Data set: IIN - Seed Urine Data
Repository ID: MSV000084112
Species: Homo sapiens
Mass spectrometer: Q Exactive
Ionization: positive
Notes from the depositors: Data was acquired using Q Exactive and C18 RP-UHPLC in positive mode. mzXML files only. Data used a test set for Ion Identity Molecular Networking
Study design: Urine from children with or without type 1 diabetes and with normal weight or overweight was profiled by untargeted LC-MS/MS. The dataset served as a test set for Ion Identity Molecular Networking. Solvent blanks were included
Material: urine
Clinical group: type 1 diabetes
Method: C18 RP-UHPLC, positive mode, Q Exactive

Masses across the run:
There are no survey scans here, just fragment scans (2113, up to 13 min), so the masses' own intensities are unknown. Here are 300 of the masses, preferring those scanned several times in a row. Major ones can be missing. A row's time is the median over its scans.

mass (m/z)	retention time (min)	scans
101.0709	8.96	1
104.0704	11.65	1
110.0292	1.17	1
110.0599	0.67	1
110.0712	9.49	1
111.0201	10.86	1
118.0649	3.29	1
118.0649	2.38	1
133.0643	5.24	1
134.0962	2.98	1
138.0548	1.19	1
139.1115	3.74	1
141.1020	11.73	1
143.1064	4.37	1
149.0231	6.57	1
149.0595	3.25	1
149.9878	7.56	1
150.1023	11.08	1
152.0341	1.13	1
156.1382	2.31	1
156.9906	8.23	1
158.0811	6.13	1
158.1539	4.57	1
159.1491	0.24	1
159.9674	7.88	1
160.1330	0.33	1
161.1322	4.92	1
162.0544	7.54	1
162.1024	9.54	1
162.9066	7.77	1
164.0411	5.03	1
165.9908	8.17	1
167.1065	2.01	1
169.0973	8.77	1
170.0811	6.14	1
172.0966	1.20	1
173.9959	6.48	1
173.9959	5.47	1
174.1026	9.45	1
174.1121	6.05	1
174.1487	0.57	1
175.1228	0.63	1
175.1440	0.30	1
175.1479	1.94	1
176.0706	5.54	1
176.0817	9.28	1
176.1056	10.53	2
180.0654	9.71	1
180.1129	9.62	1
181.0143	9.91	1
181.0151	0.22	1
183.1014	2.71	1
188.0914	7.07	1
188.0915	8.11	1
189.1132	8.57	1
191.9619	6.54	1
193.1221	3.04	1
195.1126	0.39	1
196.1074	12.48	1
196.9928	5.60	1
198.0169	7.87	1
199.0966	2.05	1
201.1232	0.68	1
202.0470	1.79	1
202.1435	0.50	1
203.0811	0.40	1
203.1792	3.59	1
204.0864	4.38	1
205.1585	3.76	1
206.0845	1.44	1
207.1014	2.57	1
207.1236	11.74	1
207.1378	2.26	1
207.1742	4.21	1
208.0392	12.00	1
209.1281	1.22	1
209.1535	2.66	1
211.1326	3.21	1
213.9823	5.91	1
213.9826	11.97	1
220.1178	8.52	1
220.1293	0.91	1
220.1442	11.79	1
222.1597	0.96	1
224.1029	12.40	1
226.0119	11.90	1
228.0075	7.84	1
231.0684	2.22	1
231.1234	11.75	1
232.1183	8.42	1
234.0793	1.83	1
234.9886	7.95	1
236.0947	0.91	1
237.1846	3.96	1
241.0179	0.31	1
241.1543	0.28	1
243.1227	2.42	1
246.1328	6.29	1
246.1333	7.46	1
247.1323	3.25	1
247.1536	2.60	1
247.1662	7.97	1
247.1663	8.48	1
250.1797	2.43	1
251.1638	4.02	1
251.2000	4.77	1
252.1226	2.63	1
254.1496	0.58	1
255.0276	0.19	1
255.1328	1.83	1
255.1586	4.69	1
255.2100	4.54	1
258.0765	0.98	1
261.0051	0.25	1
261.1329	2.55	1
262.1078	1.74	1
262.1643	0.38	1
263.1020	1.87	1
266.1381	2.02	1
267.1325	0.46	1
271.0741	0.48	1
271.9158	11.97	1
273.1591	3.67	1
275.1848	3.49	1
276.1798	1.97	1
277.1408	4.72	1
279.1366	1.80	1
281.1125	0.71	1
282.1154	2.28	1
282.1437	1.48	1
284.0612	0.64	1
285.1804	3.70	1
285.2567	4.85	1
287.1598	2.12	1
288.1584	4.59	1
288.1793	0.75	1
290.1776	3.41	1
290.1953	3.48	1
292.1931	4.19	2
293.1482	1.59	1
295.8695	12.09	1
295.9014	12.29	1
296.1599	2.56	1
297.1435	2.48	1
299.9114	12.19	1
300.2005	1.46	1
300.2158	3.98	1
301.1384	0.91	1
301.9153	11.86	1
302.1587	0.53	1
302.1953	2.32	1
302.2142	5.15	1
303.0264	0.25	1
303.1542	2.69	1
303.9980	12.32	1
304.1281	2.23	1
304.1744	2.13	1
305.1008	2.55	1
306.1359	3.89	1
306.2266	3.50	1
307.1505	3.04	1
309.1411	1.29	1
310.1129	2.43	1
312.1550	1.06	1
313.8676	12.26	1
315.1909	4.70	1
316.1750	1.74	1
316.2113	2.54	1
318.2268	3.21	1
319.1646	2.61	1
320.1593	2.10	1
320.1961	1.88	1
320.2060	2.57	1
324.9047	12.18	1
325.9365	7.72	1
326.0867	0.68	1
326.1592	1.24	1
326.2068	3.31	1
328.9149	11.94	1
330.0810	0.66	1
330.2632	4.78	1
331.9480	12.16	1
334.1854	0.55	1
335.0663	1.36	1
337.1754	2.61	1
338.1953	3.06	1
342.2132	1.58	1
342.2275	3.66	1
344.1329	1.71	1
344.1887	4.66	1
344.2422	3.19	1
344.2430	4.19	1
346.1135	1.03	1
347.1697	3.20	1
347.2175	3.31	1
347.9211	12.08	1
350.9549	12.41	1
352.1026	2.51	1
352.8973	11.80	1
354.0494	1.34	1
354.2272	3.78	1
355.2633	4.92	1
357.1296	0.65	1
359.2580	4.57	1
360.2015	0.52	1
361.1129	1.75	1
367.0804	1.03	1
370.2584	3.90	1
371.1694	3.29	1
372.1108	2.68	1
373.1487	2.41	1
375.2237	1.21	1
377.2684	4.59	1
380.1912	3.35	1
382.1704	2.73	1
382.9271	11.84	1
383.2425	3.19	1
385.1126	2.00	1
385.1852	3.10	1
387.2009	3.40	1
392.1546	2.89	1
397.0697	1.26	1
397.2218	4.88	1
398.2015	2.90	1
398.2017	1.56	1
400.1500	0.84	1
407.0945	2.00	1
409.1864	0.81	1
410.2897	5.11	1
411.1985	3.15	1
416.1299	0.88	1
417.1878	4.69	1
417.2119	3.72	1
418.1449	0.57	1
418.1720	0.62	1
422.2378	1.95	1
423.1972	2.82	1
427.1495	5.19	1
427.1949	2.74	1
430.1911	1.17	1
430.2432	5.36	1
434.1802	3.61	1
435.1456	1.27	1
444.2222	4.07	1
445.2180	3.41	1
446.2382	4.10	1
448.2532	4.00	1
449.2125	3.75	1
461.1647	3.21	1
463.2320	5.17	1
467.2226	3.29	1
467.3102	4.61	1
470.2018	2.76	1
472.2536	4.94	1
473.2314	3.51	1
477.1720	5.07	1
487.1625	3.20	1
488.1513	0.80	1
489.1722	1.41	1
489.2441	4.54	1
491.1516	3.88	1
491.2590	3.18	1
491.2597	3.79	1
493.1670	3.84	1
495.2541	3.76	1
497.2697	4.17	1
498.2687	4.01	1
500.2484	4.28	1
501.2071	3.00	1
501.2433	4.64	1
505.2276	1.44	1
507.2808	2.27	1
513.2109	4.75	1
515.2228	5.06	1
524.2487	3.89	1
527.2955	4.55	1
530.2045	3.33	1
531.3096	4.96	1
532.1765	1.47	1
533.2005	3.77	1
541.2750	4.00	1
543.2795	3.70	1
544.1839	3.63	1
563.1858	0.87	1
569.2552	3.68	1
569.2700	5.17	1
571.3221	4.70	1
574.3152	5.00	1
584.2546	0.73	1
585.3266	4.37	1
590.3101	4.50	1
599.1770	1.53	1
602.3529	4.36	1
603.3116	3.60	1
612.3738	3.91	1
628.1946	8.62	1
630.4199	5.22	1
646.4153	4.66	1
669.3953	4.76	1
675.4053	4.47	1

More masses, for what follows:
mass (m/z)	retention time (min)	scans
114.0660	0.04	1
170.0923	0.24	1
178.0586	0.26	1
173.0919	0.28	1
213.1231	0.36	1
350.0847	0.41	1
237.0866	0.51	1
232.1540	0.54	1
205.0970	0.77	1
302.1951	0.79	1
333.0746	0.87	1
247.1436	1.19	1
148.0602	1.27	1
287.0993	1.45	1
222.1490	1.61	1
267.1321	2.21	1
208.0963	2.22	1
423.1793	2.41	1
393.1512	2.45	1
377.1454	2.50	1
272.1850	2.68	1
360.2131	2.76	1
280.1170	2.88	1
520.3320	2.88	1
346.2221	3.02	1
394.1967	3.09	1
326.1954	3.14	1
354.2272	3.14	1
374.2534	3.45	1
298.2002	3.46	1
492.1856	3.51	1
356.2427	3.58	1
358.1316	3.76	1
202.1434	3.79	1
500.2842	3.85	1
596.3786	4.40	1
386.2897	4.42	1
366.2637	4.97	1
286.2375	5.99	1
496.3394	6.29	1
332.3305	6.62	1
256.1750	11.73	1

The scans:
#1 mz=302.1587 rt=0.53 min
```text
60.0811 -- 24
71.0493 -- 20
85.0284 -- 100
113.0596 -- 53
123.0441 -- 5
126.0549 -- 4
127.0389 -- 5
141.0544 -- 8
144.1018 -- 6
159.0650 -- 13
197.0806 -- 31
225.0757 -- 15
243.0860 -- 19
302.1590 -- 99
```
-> Fragments are those of a acylcarnitine. Mass fits CAR 7:2;O2, C14H23NO6, as [M+H]+. The places of the oxygens and of any double bond are not determined.
Fragment ions:
  302.1590 C14H24NO6+ precursor
  243.0860 C11H15O6+
  225.0757 C11H13O5+
  197.0806 C10H13O4+
  159.0650 C7H11O4+
  144.1018 C7H14NO2+
  141.0544 C7H9O3+
  127.0389 C6H7O3+
  126.0549 C6H8NO2+
  123.0441 C7H7O2+
  113.0596 C6H9O2+
  85.0284 C4H5O2+
  71.0493 C4H7O+
  60.0811 C3H10N+

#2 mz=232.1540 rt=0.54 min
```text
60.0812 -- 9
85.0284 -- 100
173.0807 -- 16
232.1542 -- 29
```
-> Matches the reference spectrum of CAR 4:0: C11H21NO4, ion [M+H]+.
Fragment ions:
  232.1542 C11H22NO4+ precursor
  173.0807 C8H13O4+
  85.0284 C4H5O2+
  60.0812 C3H10N+

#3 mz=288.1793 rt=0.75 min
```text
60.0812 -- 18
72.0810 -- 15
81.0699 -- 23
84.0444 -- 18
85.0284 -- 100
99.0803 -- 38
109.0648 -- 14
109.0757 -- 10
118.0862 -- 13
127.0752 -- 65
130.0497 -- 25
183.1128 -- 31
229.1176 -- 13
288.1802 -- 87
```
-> CAR 7:1;O, C14H25NO5, [M+H]+; acylcarnitine by its class-specific fragments. Only the carbons, unsaturation and extra oxygens of the chain are known.
Fragment ions:
  288.1802 C14H26NO5+ precursor
  130.0497 C5H8NO3+
  127.0752 C7H11O2+
  118.0862 C5H12NO2+
  109.0648 C7H9O+
  99.0803 C6H11O+
  85.0284 C4H5O2+
  84.0444 C4H6NO+
  81.0699 C6H9+
  72.0810 C4H10N+
  60.0812 C3H10N+

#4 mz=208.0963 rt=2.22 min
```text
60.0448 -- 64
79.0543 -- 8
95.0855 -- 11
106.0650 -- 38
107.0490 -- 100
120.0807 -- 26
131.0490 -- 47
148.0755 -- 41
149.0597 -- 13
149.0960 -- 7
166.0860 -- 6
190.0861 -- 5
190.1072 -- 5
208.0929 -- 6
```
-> Tentatively 3-acetamido-3-phenylpropanoic acid, CC(=O)NC(CC(=O)O)c1ccccc1 (C11H13NO3, [M+H]+).
Chance of each structure for C11H13NO3 [M+H]+:
  3-acetamido-3-phenylpropanoic acid, CC(=O)NC(CC(=O)O)c1ccccc1 (0.60)
  other (0.40)
Fragment ions:
  190.0861 C11H12NO2+
  166.0860 C9H12NO2+
  149.0960 C10H13O+
  149.0597 C9H9O2+
  148.0755 C9H10NO+
  131.0490 C9H7O+
  120.0807 C8H10N+
  107.0490 C7H7O+
  106.0650 C7H8N+
  95.0855 C7H11+
  79.0543 C6H7+
  60.0448 C2H6NO+

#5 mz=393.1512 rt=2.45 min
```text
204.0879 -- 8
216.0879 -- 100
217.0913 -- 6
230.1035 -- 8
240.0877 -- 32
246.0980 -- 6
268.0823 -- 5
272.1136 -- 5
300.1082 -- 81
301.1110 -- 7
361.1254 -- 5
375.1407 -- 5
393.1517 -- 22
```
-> Tentatively COC(=O)NC(C(=O)OC)C(O)Cc1c(C)nc2n(C)c3nc[nH]c3c(=O)n12 (C16H20N6O6, [M+H]+).
Chance of each structure for C16H20N6O6 [M+H]+:
  COC(=O)NC(C(=O)OC)C(O)Cc1c(C)nc2n(C)c3nc[nH]c3c(=O)n12 (0.67)
  COC(=O)NC(CC(O)c1c(C)nc2n(C)c3nc[nH]c3c(=O)n12)C(=O)OC (in silico) (0.03)
  other (0.30)
Fragment ions:
  393.1517 C16H21N6O6+ precursor
  375.1407 C16H19N6O5+
  361.1254 C15H17N6O5+
  300.1082 C14H14N5O3+
  240.0877 C12H10N5O+
  230.1035 C11H12N5O+
  216.0879 C10H10N5O+
  204.0879 C9H10N5O+

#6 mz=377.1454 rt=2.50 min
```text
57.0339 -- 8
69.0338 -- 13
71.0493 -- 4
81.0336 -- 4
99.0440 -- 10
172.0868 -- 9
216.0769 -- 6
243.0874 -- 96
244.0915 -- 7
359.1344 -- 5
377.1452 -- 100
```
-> Riboflavin, C17H20N4O6, [M+H]+, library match (level 2). SMILES Cc1cc2nc3c(O)nc(=O)nc-3n(CC(O)C(O)C(O)CO)c2cc1C Isomers are not excluded.
Fragment ions:
  377.1452 C17H21N4O6+ precursor
  359.1344 C17H19N4O5+
  243.0874 C12H11N4O2+ (*n1c2nc(=O)nc(O)c-2nc2cc(C)c(C)cc21)
  216.0769 C11H10N3O2+
  172.0868 C10H10N3+
  99.0440 C5H7O2+
  81.0336 C5H5O+
  71.0493 C4H7O+
  69.0338 C4H5O+
  57.0339 C3H5O+

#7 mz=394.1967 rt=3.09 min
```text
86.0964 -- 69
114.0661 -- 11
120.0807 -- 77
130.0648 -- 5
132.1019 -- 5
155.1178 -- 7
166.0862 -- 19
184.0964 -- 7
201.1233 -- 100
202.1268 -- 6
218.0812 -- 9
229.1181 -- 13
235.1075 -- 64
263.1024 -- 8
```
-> Tentatively Leu-Phe-Asp, CC(C)CC(N)C(=O)NC(Cc1ccccc1)C(=O)NC(CC(=O)O)C(=O)O or a related isomer (C19H27N3O6, [M+H]+).
Fragment ions:
  263.1024 C13H15N2O4+
  235.1075 C12H15N2O3+
  229.1181 C10H17N2O4+
  218.0812 C12H12NO3+
  201.1233 C9H17N2O3+
  184.0964 C9H14NO3+
  166.0862 C9H12NO2+
  155.1178 C8H15N2O+
  132.1019 C6H14NO2+
  130.0648 C9H8N+
  120.0807 C8H10N+
  114.0661 C4H8N3O+
  86.0964 C5H12N+

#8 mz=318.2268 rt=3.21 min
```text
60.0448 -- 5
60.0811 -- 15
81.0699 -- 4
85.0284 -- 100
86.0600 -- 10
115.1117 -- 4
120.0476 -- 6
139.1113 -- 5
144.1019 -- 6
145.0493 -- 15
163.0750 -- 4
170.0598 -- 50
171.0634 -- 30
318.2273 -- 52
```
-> acylcarnitine; CAR 9:0;O; C16H31NO5; [M+H]+. Only the carbons, unsaturation and extra oxygens of the chain are known.
Fragment ions:
  318.2273 C16H32NO5+ precursor
  163.0750 C10H11O2+
  145.0493 C6H9O4+
  144.1019 C7H14NO2+
  139.1113 C9H15O+
  115.1117 C7H15O+
  86.0600 C4H8NO+
  85.0284 C4H5O2+
  81.0699 C6H9+
  60.0811 C3H10N+
  60.0448 C2H6NO+

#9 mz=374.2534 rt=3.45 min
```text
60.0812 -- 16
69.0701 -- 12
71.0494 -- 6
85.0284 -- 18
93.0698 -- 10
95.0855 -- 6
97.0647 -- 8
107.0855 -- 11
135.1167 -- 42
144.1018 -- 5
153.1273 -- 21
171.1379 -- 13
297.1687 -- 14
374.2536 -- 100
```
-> [M+H]+ of CAR 12:1;O2, C19H35NO6 (rule-based lipid annotation). Only the carbons, unsaturation and extra oxygens of the chain are known.
Fragment ions:
  374.2536 C19H36NO6+ precursor
  297.1687 C16H25O5+
  171.1379 C10H19O2+
  153.1273 C10H17O+
  144.1018 C7H14NO2+
  135.1167 C10H15+
  107.0855 C8H11+
  97.0647 C6H9O+
  95.0855 C7H11+
  93.0698 C7H9+
  85.0284 C4H5O2+
  71.0494 C4H7O+
  69.0701 C5H9+
  60.0812 C3H10N+

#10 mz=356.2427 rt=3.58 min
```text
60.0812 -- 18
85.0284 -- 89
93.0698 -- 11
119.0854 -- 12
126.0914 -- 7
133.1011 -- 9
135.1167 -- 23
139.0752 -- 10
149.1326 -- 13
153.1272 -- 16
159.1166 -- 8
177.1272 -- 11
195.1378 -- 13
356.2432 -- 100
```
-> [M+H]+ of CAR 12:2;O, C19H33NO5 (rule-based lipid annotation). Only the carbons, unsaturation and extra oxygens of the chain are known.
Fragment ions:
  356.2432 C19H34NO5+ precursor
  195.1378 C12H19O2+
  177.1272 C12H17O+
  159.1166 C12H15+
  153.1272 C10H17O+
  149.1326 C11H17+
  139.0752 C8H11O2+
  135.1167 C10H15+
  133.1011 C10H13+
  126.0914 C7H12NO+
  119.0854 C9H11+
  93.0698 C7H9+
  85.0284 C4H5O2+
  60.0812 C3H10N+

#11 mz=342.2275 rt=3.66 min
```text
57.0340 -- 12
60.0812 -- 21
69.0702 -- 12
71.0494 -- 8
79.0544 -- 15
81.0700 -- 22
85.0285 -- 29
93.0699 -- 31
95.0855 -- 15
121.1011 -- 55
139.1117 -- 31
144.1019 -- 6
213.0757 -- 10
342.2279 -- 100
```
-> Lipid: CAR 11:2;O (C18H31NO5, [M+H]+). Only the carbons, unsaturation and extra oxygens of the chain are known.
Fragment ions:
  342.2279 C18H32NO5+ precursor
  213.0757 C10H13O5+
  144.1019 C7H14NO2+
  139.1117 C9H15O+
  121.1011 C9H13+
  95.0855 C7H11+
  93.0699 C7H9+
  85.0285 C4H5O2+
  81.0700 C6H9+
  79.0544 C6H7+
  71.0494 C4H7O+
  69.0702 C5H9+
  60.0812 C3H10N+
  57.0340 C3H5O+

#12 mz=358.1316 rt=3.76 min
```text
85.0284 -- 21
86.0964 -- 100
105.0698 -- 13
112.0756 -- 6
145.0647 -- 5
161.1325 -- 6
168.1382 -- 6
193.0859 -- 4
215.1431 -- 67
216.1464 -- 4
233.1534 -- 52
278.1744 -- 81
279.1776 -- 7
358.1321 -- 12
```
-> Tentatively Desmethyltetrahydropiperine sulfate, O=C(CCCCc1ccc(O)c(OS(=O)(=O)O)c1)N1CCCCC1 or a related isomer (C16H23NO6S, [M+H]+).
Chance of each structure for C16H23NO6S [M+H]+:
  Desmethyltetrahydropiperine sulfate, O=C(CCCCc1ccc(O)c(OS(=O)(=O)O)c1)N1CCCCC1 (0.42)
  O=C(CCCCc1ccc(OS(=O)(=O)O)c(O)c1)N1CCCCC1 (in silico) (0.04)
  other (0.54)
Fragment ions:
  358.1321 C16H24NO6S+ precursor
  278.1744 C16H24NO3+
  233.1534 C15H21O2+
  215.1431 C15H19O+
  193.0859 C11H13O3+
  168.1382 C10H18NO+
  161.1325 C12H17+
  145.0647 C10H9O+
  112.0756 C6H10NO+
  105.0698 C8H9+
  86.0964 C5H12N+
  85.0284 C4H5O2+

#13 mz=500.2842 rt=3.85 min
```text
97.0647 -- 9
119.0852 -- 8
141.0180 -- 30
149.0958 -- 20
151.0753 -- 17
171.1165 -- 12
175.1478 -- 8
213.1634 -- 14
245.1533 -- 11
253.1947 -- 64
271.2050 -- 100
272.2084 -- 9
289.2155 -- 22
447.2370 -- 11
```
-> Tentatively 11-beta-hydroxyandrosterone-3-glucuronide, CC12CC(O)C3C(CCC4CC(OC5OC(C(=O)O)C(O)C(O)C5O)CCC43C)C1CCC2=O or a related isomer (C25H38O9, [M+NH4]+).
Chance of each structure for C25H38O9 [M+NH4]+:
  11-beta-hydroxyandrosterone-3-glucuronide, CC12CC(O)C3C(CCC4CC(OC5OC(C(=O)O)C(O)C(O)C5O)CCC43C)C1CCC2=O (0.41)
  CC12CCC3C(CCC4CC(OC5OC(C(=O)O)C(O)C(O)C5O)CC(O)C43C)C1CCC2=O (0.07)
  other (0.52)
Fragment ions:
  447.2370 C25H35O7+
  289.2155 C19H29O2+
  271.2050 C19H27O+
  253.1947 C19H25+
  245.1533 C16H21O2+
  213.1634 C16H21+
  175.1478 C13H19+
  171.1165 C13H15+
  151.0753 C9H11O2+
  149.0958 C10H13O+
  141.0180 C6H5O4+
  119.0852 C9H11+
  97.0647 C6H9O+

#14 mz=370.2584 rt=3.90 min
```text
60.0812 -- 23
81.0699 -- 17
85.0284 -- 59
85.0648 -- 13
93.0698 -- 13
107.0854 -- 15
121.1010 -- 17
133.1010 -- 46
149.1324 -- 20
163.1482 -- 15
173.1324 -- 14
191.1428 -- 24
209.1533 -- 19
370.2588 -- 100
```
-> [M+H]+ of CAR 13:2;O, C20H35NO5 (rule-based lipid annotation).
Fragment ions:
  370.2588 C20H36NO5+ precursor
  209.1533 C13H21O2+
  191.1428 C13H19O+
  173.1324 C13H17+
  163.1482 C12H19+
  149.1324 C11H17+
  133.1010 C10H13+
  121.1010 C9H13+
  107.0854 C8H11+
  93.0698 C7H9+
  85.0648 C5H9O+
  85.0284 C4H5O2+
  81.0699 C6H9+
  60.0812 C3H10N+

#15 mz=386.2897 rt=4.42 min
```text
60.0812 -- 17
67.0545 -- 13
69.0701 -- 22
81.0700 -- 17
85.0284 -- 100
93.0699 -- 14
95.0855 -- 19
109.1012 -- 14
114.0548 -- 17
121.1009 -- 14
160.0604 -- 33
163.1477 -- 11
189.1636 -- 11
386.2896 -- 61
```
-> [M+H]+ of CAR 14:1;O, C21H39NO5 (rule-based lipid annotation).
Fragment ions:
  386.2896 C21H40NO5+ precursor
  189.1636 C14H21+
  163.1477 C12H19+
  160.0604 C6H10NO4+
  121.1009 C9H13+
  114.0548 C5H8NO2+
  109.1012 C8H13+
  95.0855 C7H11+
  93.0699 C7H9+
  85.0284 C4H5O2+
  81.0700 C6H9+
  69.0701 C5H9+
  67.0545 C5H7+
  60.0812 C3H10N+

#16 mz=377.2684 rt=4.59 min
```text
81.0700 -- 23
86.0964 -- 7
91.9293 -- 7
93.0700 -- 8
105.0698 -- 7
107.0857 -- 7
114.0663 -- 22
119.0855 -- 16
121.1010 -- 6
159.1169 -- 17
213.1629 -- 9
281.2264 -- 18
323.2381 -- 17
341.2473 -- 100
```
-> Tentatively Norcholic acid, CC(CC(=O)O)C1CCC2C3C(O)CC4CC(O)CCC4(C)C3CC(O)C12C (C23H38O5, [M+H-H2O]+).
Chance of each structure:
  Norcholic acid, CC(CC(=O)O)C1CCC2C3C(O)CC4CC(O)CCC4(C)C3CC(O)C12C as [M+H-H2O]+ (0.56)
  Noravicholic acid, CC(CC(=O)O)C1C(O)CC2C3C(O)CC4CC(O)CCC4(C)C3CCC21C as [M+H-H2O]+ (0.06)
  CC(CC(=O)O)C1CCC2C3C=CC4CC(O)CCC4(C)C3CC(O)C12C as [M+H]+ (0.05)
  Norhyocholic acid, CC(CC(=O)O)C1CCC2C3C(O)C(O)C4CC(O)CCC4(C)C3CCC12C as [M+H-H2O]+ (0.03)
  other (0.30)
Fragment ions:
  341.2473 C23H33O2+
  323.2381 C23H31O+
  281.2264 C21H29+
  213.1629 C16H21+
  159.1169 C12H15+
  121.1010 C9H13+
  119.0855 C9H11+
  107.0857 C8H11+
  105.0698 C8H9+
  93.0700 C7H9+
  81.0700 C6H9+

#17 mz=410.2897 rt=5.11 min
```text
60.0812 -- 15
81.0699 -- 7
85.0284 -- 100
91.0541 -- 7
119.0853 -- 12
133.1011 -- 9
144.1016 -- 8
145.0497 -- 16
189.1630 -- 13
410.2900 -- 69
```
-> Fragments are those of a acylcarnitine. Mass fits CAR 16:3;O, C23H39NO5, as [M+H]+. Only the carbons, unsaturation and extra oxygens of the chain are known.
Fragment ions:
  410.2900 C23H40NO5+ precursor
  189.1630 C14H21+
  145.0497 C6H9O4+
  144.1016 C7H14NO2+
  133.1011 C10H13+
  119.0853 C9H11+
  91.0541 C7H7+
  85.0284 C4H5O2+
  81.0699 C6H9+
  60.0812 C3H10N+

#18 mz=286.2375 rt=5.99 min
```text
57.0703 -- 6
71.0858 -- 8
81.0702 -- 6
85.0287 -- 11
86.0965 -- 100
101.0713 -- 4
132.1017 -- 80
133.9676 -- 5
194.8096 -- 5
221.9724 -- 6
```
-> Tentatively 2-(decanoylamino)hexanoic acid, CCCCCCCCCC(=O)NC(CCCC)C(=O)O or a related isomer (C16H31NO3, [M+H]+).
Fragment ions:
  132.1017 C6H14NO2+
  86.0965 C5H12N+
  85.0287 C4H5O2+
  81.0702 C6H9+
  71.0858 C5H11+
  57.0703 C4H9+

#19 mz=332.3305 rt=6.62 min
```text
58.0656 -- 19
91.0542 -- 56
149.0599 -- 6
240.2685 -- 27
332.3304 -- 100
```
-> Benzyl-dimethyl-tetradecylammonium, CCCCCCCCCCCCCC[N+](C)(C)Cc1ccccc1 or a close isomer (C23H42N, [M]+). Likely class: Benzene and substituted derivatives.
Fragment ions:
  332.3304 C23H42N+ precursor
  240.2685 C16H34N+
  91.0542 C7H7+
  58.0656 C3H8N+

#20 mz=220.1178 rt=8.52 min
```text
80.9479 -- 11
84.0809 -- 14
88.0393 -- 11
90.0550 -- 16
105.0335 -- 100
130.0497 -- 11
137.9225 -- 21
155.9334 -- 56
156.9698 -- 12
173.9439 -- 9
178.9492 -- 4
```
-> Tentatively pantothenic acid, CC(C)(CO)C(O)C(=O)NCCC(=O)O (C9H17NO5, [M+H]+).
Chance of each structure for C9H17NO5 [M+H]+:
  pantothenic acid, CC(C)(CO)C(O)C(=O)NCCC(=O)O (0.63)
  other (0.37)
Fragment ions:
  130.0497 C5H8NO3+
  105.0335 C7H5O+
  90.0550 C3H8NO2+
  88.0393 C3H6NO2+
  84.0809 C5H10N+

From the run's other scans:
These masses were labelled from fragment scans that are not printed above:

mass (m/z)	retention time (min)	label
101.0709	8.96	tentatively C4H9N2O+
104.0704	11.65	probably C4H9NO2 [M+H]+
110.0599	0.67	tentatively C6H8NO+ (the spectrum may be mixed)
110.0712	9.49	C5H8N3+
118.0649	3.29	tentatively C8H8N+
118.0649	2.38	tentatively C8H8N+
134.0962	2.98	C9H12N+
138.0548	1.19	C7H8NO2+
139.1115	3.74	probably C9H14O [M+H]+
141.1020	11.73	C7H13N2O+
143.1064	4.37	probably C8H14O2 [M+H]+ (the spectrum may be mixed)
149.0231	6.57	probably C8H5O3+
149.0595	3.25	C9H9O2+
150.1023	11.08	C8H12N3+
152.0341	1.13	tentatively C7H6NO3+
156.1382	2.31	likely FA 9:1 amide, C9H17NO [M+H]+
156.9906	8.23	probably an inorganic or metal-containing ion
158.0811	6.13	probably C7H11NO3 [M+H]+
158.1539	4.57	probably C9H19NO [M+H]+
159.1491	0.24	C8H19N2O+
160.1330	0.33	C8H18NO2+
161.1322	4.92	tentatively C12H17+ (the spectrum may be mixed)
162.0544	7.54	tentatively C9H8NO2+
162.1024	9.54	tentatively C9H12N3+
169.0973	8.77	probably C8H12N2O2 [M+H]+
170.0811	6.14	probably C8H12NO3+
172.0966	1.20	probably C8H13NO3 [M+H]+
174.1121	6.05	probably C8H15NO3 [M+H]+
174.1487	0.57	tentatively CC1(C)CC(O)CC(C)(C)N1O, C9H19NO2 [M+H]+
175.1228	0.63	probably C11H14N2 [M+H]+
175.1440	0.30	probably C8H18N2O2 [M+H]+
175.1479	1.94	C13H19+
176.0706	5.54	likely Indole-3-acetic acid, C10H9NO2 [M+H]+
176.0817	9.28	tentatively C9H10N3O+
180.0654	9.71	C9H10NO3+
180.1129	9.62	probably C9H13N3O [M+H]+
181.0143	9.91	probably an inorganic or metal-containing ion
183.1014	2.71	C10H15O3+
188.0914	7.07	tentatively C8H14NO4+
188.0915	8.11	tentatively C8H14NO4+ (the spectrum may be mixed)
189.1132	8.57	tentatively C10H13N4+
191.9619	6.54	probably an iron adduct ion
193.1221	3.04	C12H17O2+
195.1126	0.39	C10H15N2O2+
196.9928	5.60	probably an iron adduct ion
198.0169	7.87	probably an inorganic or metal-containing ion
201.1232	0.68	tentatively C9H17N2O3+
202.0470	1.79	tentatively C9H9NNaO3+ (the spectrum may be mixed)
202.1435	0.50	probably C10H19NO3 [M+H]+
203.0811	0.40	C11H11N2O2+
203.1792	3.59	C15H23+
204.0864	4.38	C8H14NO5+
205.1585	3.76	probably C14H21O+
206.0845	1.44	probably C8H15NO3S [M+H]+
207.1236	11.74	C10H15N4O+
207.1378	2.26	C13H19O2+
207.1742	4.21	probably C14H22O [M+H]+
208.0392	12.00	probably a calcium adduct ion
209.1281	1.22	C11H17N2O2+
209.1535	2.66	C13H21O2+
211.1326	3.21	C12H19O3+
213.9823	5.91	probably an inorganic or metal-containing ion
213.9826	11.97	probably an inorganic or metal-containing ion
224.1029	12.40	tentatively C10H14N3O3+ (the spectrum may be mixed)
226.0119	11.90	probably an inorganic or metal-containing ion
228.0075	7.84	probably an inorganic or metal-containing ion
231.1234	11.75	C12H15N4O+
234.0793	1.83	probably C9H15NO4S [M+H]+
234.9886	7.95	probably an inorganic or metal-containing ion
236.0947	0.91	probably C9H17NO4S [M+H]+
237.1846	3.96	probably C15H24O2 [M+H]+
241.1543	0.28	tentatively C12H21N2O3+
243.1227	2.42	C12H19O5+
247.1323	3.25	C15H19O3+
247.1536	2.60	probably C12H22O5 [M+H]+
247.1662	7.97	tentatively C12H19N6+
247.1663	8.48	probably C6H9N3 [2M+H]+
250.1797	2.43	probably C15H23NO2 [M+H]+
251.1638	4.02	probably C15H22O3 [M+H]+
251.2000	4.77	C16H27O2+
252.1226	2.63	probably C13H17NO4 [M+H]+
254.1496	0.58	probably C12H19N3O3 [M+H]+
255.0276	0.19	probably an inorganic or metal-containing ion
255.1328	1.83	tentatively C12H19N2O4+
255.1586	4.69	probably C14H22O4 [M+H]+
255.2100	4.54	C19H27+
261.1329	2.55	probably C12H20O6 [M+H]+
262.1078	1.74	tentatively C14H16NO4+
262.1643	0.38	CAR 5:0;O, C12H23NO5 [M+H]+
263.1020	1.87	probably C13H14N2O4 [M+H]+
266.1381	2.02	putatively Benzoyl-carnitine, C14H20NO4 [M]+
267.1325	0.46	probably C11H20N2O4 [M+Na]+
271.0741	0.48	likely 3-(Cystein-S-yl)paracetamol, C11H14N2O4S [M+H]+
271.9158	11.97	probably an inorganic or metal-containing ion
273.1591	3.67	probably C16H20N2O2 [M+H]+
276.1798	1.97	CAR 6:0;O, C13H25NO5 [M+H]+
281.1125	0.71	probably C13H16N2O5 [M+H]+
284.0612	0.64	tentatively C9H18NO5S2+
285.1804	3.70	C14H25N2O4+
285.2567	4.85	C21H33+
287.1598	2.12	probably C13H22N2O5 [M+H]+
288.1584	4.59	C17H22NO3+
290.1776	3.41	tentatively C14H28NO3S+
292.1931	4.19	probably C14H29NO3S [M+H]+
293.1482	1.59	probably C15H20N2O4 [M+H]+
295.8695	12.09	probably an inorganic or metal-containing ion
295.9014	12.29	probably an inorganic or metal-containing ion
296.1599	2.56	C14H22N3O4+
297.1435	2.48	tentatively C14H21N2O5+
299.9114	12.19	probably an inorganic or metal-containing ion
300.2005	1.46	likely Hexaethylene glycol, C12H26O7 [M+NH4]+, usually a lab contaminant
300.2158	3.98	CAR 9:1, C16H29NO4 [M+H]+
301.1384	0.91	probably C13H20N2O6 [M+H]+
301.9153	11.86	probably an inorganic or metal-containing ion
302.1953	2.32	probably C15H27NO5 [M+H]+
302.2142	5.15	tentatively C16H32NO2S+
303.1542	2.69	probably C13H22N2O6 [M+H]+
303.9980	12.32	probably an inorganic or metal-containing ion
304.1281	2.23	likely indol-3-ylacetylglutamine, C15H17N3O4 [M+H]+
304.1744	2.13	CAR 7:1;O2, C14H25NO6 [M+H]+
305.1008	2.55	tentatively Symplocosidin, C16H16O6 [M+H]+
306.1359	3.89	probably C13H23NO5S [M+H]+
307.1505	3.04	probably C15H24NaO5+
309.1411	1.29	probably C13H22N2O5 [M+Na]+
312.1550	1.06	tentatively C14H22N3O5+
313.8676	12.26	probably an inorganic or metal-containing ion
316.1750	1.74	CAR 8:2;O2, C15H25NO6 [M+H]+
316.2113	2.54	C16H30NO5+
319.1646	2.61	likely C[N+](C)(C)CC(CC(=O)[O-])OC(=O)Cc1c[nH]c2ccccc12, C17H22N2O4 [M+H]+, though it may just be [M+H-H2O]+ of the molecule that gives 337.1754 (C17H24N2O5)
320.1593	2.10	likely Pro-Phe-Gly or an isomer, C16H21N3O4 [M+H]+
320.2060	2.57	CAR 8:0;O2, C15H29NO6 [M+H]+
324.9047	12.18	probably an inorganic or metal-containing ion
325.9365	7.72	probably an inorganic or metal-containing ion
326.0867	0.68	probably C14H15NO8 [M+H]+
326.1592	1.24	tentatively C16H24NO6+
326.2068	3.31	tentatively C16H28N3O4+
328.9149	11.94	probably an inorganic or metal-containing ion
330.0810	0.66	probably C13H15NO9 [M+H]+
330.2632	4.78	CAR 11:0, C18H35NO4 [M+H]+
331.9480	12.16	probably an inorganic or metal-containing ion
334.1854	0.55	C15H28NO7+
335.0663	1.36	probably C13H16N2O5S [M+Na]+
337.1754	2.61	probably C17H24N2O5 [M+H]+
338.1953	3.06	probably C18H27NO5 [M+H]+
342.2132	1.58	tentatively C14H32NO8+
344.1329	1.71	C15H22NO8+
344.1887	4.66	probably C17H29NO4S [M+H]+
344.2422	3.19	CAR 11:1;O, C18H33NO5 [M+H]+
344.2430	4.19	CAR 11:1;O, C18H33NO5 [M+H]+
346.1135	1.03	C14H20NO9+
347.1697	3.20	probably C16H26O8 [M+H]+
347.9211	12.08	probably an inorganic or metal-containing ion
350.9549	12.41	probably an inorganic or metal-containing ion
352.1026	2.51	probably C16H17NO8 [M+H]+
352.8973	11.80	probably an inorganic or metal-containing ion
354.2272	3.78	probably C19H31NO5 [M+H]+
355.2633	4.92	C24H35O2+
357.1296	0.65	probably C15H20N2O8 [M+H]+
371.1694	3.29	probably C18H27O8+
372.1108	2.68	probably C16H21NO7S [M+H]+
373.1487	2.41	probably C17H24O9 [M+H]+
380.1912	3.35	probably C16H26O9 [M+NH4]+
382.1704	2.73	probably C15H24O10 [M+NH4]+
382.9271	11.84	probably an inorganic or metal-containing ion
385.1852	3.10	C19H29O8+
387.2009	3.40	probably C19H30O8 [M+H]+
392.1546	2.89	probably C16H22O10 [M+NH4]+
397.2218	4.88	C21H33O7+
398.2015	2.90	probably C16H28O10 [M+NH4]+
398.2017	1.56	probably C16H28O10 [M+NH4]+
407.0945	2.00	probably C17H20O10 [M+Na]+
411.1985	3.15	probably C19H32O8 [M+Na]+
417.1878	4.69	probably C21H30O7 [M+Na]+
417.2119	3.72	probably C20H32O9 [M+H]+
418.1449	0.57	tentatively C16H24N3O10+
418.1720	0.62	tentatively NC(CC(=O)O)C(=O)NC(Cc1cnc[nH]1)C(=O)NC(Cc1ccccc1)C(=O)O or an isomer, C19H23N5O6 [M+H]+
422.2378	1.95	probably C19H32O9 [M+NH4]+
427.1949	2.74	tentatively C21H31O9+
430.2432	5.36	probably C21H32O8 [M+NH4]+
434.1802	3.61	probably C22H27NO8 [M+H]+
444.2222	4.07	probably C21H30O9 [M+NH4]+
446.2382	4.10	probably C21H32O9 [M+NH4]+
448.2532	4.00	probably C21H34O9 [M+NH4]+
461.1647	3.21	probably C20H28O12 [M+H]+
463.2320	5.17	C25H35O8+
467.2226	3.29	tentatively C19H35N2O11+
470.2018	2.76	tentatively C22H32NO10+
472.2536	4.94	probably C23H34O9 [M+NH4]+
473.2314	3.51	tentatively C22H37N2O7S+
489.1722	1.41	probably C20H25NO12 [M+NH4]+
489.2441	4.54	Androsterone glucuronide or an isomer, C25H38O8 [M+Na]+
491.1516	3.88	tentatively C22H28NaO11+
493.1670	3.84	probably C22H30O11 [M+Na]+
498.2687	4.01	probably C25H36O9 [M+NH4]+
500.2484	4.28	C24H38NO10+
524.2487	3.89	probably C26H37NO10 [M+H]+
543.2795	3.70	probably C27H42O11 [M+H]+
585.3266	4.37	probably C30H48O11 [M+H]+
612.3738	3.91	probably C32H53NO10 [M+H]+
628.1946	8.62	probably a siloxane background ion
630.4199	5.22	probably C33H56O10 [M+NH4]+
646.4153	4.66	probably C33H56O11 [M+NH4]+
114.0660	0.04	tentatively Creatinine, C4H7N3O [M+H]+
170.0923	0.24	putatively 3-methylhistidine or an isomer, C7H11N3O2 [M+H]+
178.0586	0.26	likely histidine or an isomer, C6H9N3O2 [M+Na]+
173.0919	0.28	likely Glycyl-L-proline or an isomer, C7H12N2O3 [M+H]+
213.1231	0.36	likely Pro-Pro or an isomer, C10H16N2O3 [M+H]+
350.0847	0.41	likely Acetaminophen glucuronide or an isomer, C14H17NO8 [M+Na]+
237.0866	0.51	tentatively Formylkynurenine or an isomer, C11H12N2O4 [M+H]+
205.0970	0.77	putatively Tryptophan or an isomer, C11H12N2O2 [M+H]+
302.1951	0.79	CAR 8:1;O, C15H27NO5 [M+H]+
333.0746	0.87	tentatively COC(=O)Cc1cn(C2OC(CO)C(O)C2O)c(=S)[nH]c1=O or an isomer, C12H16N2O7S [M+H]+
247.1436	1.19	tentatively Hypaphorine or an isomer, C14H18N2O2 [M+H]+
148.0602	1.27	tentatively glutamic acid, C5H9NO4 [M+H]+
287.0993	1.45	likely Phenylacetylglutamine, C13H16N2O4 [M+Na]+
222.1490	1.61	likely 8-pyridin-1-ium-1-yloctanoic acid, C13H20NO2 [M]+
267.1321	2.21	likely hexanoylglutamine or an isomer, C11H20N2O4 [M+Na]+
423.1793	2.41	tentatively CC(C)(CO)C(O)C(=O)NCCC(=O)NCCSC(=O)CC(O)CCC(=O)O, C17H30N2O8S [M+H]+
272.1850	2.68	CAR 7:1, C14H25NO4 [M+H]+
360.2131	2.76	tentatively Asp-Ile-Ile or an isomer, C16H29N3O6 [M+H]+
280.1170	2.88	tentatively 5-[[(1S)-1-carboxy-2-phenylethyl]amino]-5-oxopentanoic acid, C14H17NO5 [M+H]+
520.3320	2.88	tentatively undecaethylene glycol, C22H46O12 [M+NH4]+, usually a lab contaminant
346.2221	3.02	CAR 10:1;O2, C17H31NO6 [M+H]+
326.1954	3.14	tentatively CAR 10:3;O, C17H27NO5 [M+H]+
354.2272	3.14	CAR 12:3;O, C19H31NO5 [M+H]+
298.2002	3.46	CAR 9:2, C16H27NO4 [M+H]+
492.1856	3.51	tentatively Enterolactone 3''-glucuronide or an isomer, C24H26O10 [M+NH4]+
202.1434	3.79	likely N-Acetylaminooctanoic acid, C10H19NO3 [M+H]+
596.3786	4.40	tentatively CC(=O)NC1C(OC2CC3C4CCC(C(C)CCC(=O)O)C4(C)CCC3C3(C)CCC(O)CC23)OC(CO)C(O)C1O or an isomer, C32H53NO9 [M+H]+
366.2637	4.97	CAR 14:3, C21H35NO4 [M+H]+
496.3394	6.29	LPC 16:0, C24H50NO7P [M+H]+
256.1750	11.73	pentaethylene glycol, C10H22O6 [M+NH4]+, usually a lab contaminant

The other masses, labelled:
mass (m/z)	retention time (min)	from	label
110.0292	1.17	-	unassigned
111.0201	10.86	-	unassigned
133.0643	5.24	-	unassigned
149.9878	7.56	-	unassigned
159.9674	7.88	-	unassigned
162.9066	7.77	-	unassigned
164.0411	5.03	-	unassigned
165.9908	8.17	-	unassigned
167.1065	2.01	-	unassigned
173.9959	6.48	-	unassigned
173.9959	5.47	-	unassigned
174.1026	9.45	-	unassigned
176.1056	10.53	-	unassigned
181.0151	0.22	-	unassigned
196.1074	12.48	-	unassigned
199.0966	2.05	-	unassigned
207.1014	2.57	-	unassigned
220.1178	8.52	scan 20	tentatively pantothenic acid, C9H17NO5 [M+H]+
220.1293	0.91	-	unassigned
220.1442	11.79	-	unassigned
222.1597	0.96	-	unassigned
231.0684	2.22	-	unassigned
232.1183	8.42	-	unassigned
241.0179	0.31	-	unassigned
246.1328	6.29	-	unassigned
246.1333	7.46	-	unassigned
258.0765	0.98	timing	probably [M+Na]+ of the molecule that gives 236.0947 (C9H17NO4S)
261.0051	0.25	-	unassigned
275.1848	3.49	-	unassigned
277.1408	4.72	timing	probably [M+Na]+ of the molecule that gives 255.1586 (C14H22O4)
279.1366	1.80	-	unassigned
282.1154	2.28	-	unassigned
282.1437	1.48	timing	probably [M+NH4]+ of the molecule that gives 287.0993 (likely Phenylacetylglutamine)
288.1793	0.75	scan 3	CAR 7:1;O, C14H25NO5 [M+H]+
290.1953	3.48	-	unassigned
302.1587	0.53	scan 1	CAR 7:2;O2, C14H23NO6 [M+H]+
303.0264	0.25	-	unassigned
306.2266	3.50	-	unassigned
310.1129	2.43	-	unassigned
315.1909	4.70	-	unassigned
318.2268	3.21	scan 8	CAR 9:0;O, C16H31NO5 [M+H]+
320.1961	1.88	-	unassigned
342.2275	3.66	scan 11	CAR 11:2;O, C18H31NO5 [M+H]+
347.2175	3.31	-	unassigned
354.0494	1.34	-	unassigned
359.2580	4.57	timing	probably [M+H-2H2O]+ of the molecule that gives 377.2684 (tentatively Norcholic acid)
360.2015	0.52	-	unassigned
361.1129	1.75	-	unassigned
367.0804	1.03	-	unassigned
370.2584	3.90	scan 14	CAR 13:2;O, C20H35NO5 [M+H]+
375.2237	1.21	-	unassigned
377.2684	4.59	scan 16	tentatively Norcholic acid, C23H38O5 [M+H-H2O]+
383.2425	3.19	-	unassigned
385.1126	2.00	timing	probably [M+H]+ of the molecule that gives 407.0945 (C17H20O10)
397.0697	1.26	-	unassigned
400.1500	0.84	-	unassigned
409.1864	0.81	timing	probably [2M+H]+ of the molecule that gives 205.0970 (putatively Tryptophan or an isomer)
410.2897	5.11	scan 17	CAR 16:3;O, C23H39NO5 [M+H]+
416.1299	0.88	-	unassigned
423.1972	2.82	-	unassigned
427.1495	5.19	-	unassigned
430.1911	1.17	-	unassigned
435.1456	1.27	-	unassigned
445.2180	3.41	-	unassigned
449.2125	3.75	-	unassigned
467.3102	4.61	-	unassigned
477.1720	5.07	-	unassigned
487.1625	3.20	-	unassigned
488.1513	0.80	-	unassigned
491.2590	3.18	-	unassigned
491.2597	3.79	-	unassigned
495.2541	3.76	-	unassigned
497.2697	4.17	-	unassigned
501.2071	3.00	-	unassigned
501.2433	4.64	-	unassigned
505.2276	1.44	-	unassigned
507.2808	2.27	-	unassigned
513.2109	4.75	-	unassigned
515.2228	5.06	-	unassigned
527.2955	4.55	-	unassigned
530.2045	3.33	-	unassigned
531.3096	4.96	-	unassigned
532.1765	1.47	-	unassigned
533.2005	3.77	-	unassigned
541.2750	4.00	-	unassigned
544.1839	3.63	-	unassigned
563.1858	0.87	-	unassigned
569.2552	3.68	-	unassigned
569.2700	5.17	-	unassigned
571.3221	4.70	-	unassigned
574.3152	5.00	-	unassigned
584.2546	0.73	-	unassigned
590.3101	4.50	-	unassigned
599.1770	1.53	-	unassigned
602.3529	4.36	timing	probably [M+NH4]+ of the molecule that gives 585.3266 (C30H48O11)
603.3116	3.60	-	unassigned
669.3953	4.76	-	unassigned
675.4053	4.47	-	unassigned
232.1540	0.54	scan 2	putatively CAR 4:0, C11H21NO4 [M+H]+
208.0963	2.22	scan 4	tentatively 3-acetamido-3-phenylpropanoic acid, C11H13NO3 [M+H]+
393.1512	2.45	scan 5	tentatively COC(=O)NC(C(=O)OC)C(O)Cc1c(C)nc2n(C)c3nc[nH]c3c(=O)n12, C16H20N6O6 [M+H]+
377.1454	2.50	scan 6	putatively Riboflavin, C17H20N4O6 [M+H]+
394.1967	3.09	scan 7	tentatively Leu-Phe-Asp or an isomer, C19H27N3O6 [M+H]+
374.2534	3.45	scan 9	CAR 12:1;O2, C19H35NO6 [M+H]+
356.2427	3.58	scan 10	CAR 12:2;O, C19H33NO5 [M+H]+
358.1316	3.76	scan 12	tentatively Desmethyltetrahydropiperine sulfate or an isomer, C16H23NO6S [M+H]+
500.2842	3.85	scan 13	tentatively 11-beta-hydroxyandrosterone-3-glucuronide or an isomer, C25H38O9 [M+NH4]+
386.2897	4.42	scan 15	CAR 14:1;O, C21H39NO5 [M+H]+
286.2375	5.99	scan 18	tentatively 2-(decanoylamino)hexanoic acid or an isomer, C16H31NO3 [M+H]+
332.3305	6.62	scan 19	Benzyl-dimethyl-tetradecylammonium or an isomer, C23H42N [M]+, usually a lab contaminant

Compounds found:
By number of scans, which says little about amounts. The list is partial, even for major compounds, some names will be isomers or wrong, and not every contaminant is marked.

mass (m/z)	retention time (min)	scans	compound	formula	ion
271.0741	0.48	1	likely 3-(Cystein-S-yl)paracetamol	C11H14N2O4S	[M+H]+
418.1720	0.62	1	tentatively NC(CC(=O)O)C(=O)NC(Cc1cnc[nH]1)C(=O)NC(Cc1ccccc1)C(=O)O or an isomer	C19H23N5O6	[M+H]+
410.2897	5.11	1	CAR 16:3;O	C23H39NO5	[M+H]+
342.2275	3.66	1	CAR 11:2;O	C18H31NO5	[M+H]+
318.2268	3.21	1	CAR 9:0;O	C16H31NO5	[M+H]+
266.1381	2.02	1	putatively Benzoyl-carnitine	C14H20NO4	[M]+
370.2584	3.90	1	CAR 13:2;O	C20H35NO5	[M+H]+
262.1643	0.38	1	CAR 5:0;O	C12H23NO5	[M+H]+
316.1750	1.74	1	CAR 8:2;O2	C15H25NO6	[M+H]+
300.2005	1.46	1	likely Hexaethylene glycol, usually a lab contaminant	C12H26O7	[M+NH4]+
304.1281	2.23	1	likely indol-3-ylacetylglutamine	C15H17N3O4	[M+H]+
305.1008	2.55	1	tentatively Symplocosidin	C16H16O6	[M+H]+
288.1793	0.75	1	CAR 7:1;O	C14H25NO5	[M+H]+
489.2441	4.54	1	Androsterone glucuronide or an isomer	C25H38O8	[M+Na]+
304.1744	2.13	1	CAR 7:1;O2	C14H25NO6	[M+H]+
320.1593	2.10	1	likely Pro-Phe-Gly or an isomer	C16H21N3O4	[M+H]+
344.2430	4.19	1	CAR 11:1;O	C18H33NO5	[M+H]+
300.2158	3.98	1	CAR 9:1	C16H29NO4	[M+H]+
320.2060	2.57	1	CAR 8:0;O2	C15H29NO6	[M+H]+
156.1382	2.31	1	likely FA 9:1 amide	C9H17NO	[M+H]+
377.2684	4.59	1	tentatively Norcholic acid	C23H38O5	[M+H-H2O]+
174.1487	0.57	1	tentatively CC1(C)CC(O)CC(C)(C)N1O	C9H19NO2	[M+H]+
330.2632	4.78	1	CAR 11:0	C18H35NO4	[M+H]+
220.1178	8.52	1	tentatively pantothenic acid	C9H17NO5	[M+H]+
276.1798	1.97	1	CAR 6:0;O	C13H25NO5	[M+H]+
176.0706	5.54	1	likely Indole-3-acetic acid	C10H9NO2	[M+H]+
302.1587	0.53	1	CAR 7:2;O2	C14H23NO6	[M+H]+
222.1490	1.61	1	likely 8-pyridin-1-ium-1-yloctanoic acid	C13H20NO2	[M]+
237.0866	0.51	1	tentatively Formylkynurenine or an isomer	C11H12N2O4	[M+H]+
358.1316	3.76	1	tentatively Desmethyltetrahydropiperine sulfate or an isomer	C16H23NO6S	[M+H]+
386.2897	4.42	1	CAR 14:1;O	C21H39NO5	[M+H]+
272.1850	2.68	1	CAR 7:1	C14H25NO4	[M+H]+
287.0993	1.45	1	likely Phenylacetylglutamine	C13H16N2O4	[M+Na]+
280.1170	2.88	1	tentatively 5-[[(1S)-1-carboxy-2-phenylethyl]amino]-5-oxopentanoic acid	C14H17NO5	[M+H]+
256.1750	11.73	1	pentaethylene glycol, usually a lab contaminant	C10H22O6	[M+NH4]+
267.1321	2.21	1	likely hexanoylglutamine or an isomer	C11H20N2O4	[M+Na]+
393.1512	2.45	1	tentatively COC(=O)NC(C(=O)OC)C(O)Cc1c(C)nc2n(C)c3nc[nH]c3c(=O)n12	C16H20N6O6	[M+H]+
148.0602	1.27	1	tentatively glutamic acid	C5H9NO4	[M+H]+
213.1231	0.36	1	likely Pro-Pro or an isomer	C10H16N2O3	[M+H]+
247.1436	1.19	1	tentatively Hypaphorine or an isomer	C14H18N2O2	[M+H]+
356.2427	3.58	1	CAR 12:2;O	C19H33NO5	[M+H]+
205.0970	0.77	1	putatively Tryptophan or an isomer	C11H12N2O2	[M+H]+
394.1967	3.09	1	tentatively Leu-Phe-Asp or an isomer	C19H27N3O6	[M+H]+
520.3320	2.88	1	tentatively undecaethylene glycol, usually a lab contaminant	C22H46O12	[M+NH4]+
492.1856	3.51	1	tentatively Enterolactone 3''-glucuronide or an isomer	C24H26O10	[M+NH4]+
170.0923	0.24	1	putatively 3-methylhistidine or an isomer	C7H11N3O2	[M+H]+
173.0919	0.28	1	likely Glycyl-L-proline or an isomer	C7H12N2O3	[M+H]+
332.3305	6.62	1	Benzyl-dimethyl-tetradecylammonium or an isomer, usually a lab contaminant	C23H42N	[M]+
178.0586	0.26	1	likely histidine or an isomer	C6H9N3O2	[M+Na]+
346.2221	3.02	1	CAR 10:1;O2	C17H31NO6	[M+H]+
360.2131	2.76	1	tentatively Asp-Ile-Ile or an isomer	C16H29N3O6	[M+H]+
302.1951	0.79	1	CAR 8:1;O	C15H27NO5	[M+H]+
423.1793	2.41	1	tentatively CC(C)(CO)C(O)C(=O)NCCC(=O)NCCSC(=O)CC(O)CCC(=O)O	C17H30N2O8S	[M+H]+
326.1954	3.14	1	tentatively CAR 10:3;O	C17H27NO5	[M+H]+
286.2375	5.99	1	tentatively 2-(decanoylamino)hexanoic acid or an isomer	C16H31NO3	[M+H]+
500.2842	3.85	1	tentatively 11-beta-hydroxyandrosterone-3-glucuronide or an isomer	C25H38O9	[M+NH4]+
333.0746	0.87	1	tentatively COC(=O)Cc1cn(C2OC(CO)C(O)C2O)c(=S)[nH]c1=O or an isomer	C12H16N2O7S	[M+H]+
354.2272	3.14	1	CAR 12:3;O	C19H31NO5	[M+H]+
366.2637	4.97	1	CAR 14:3	C21H35NO4	[M+H]+
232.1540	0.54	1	putatively CAR 4:0	C11H21NO4	[M+H]+
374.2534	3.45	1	CAR 12:1;O2	C19H35NO6	[M+H]+
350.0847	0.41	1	likely Acetaminophen glucuronide or an isomer	C14H17NO8	[M+Na]+
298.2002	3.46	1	CAR 9:2	C16H27NO4	[M+H]+
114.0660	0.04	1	tentatively Creatinine	C4H7N3O	[M+H]+
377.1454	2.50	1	putatively Riboflavin	C17H20N4O6	[M+H]+
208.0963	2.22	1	tentatively 3-acetamido-3-phenylpropanoic acid	C11H13NO3	[M+H]+
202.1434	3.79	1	likely N-Acetylaminooctanoic acid	C10H19NO3	[M+H]+
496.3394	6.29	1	LPC 16:0	C24H50NO7P	[M+H]+
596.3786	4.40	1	tentatively CC(=O)NC1C(OC2CC3C4CCC(C(C)CCC(=O)O)C4(C)CCC3C3(C)CCC(O)CC23)OC(CO)C(O)C1O or an isomer	C32H53NO9	[M+H]+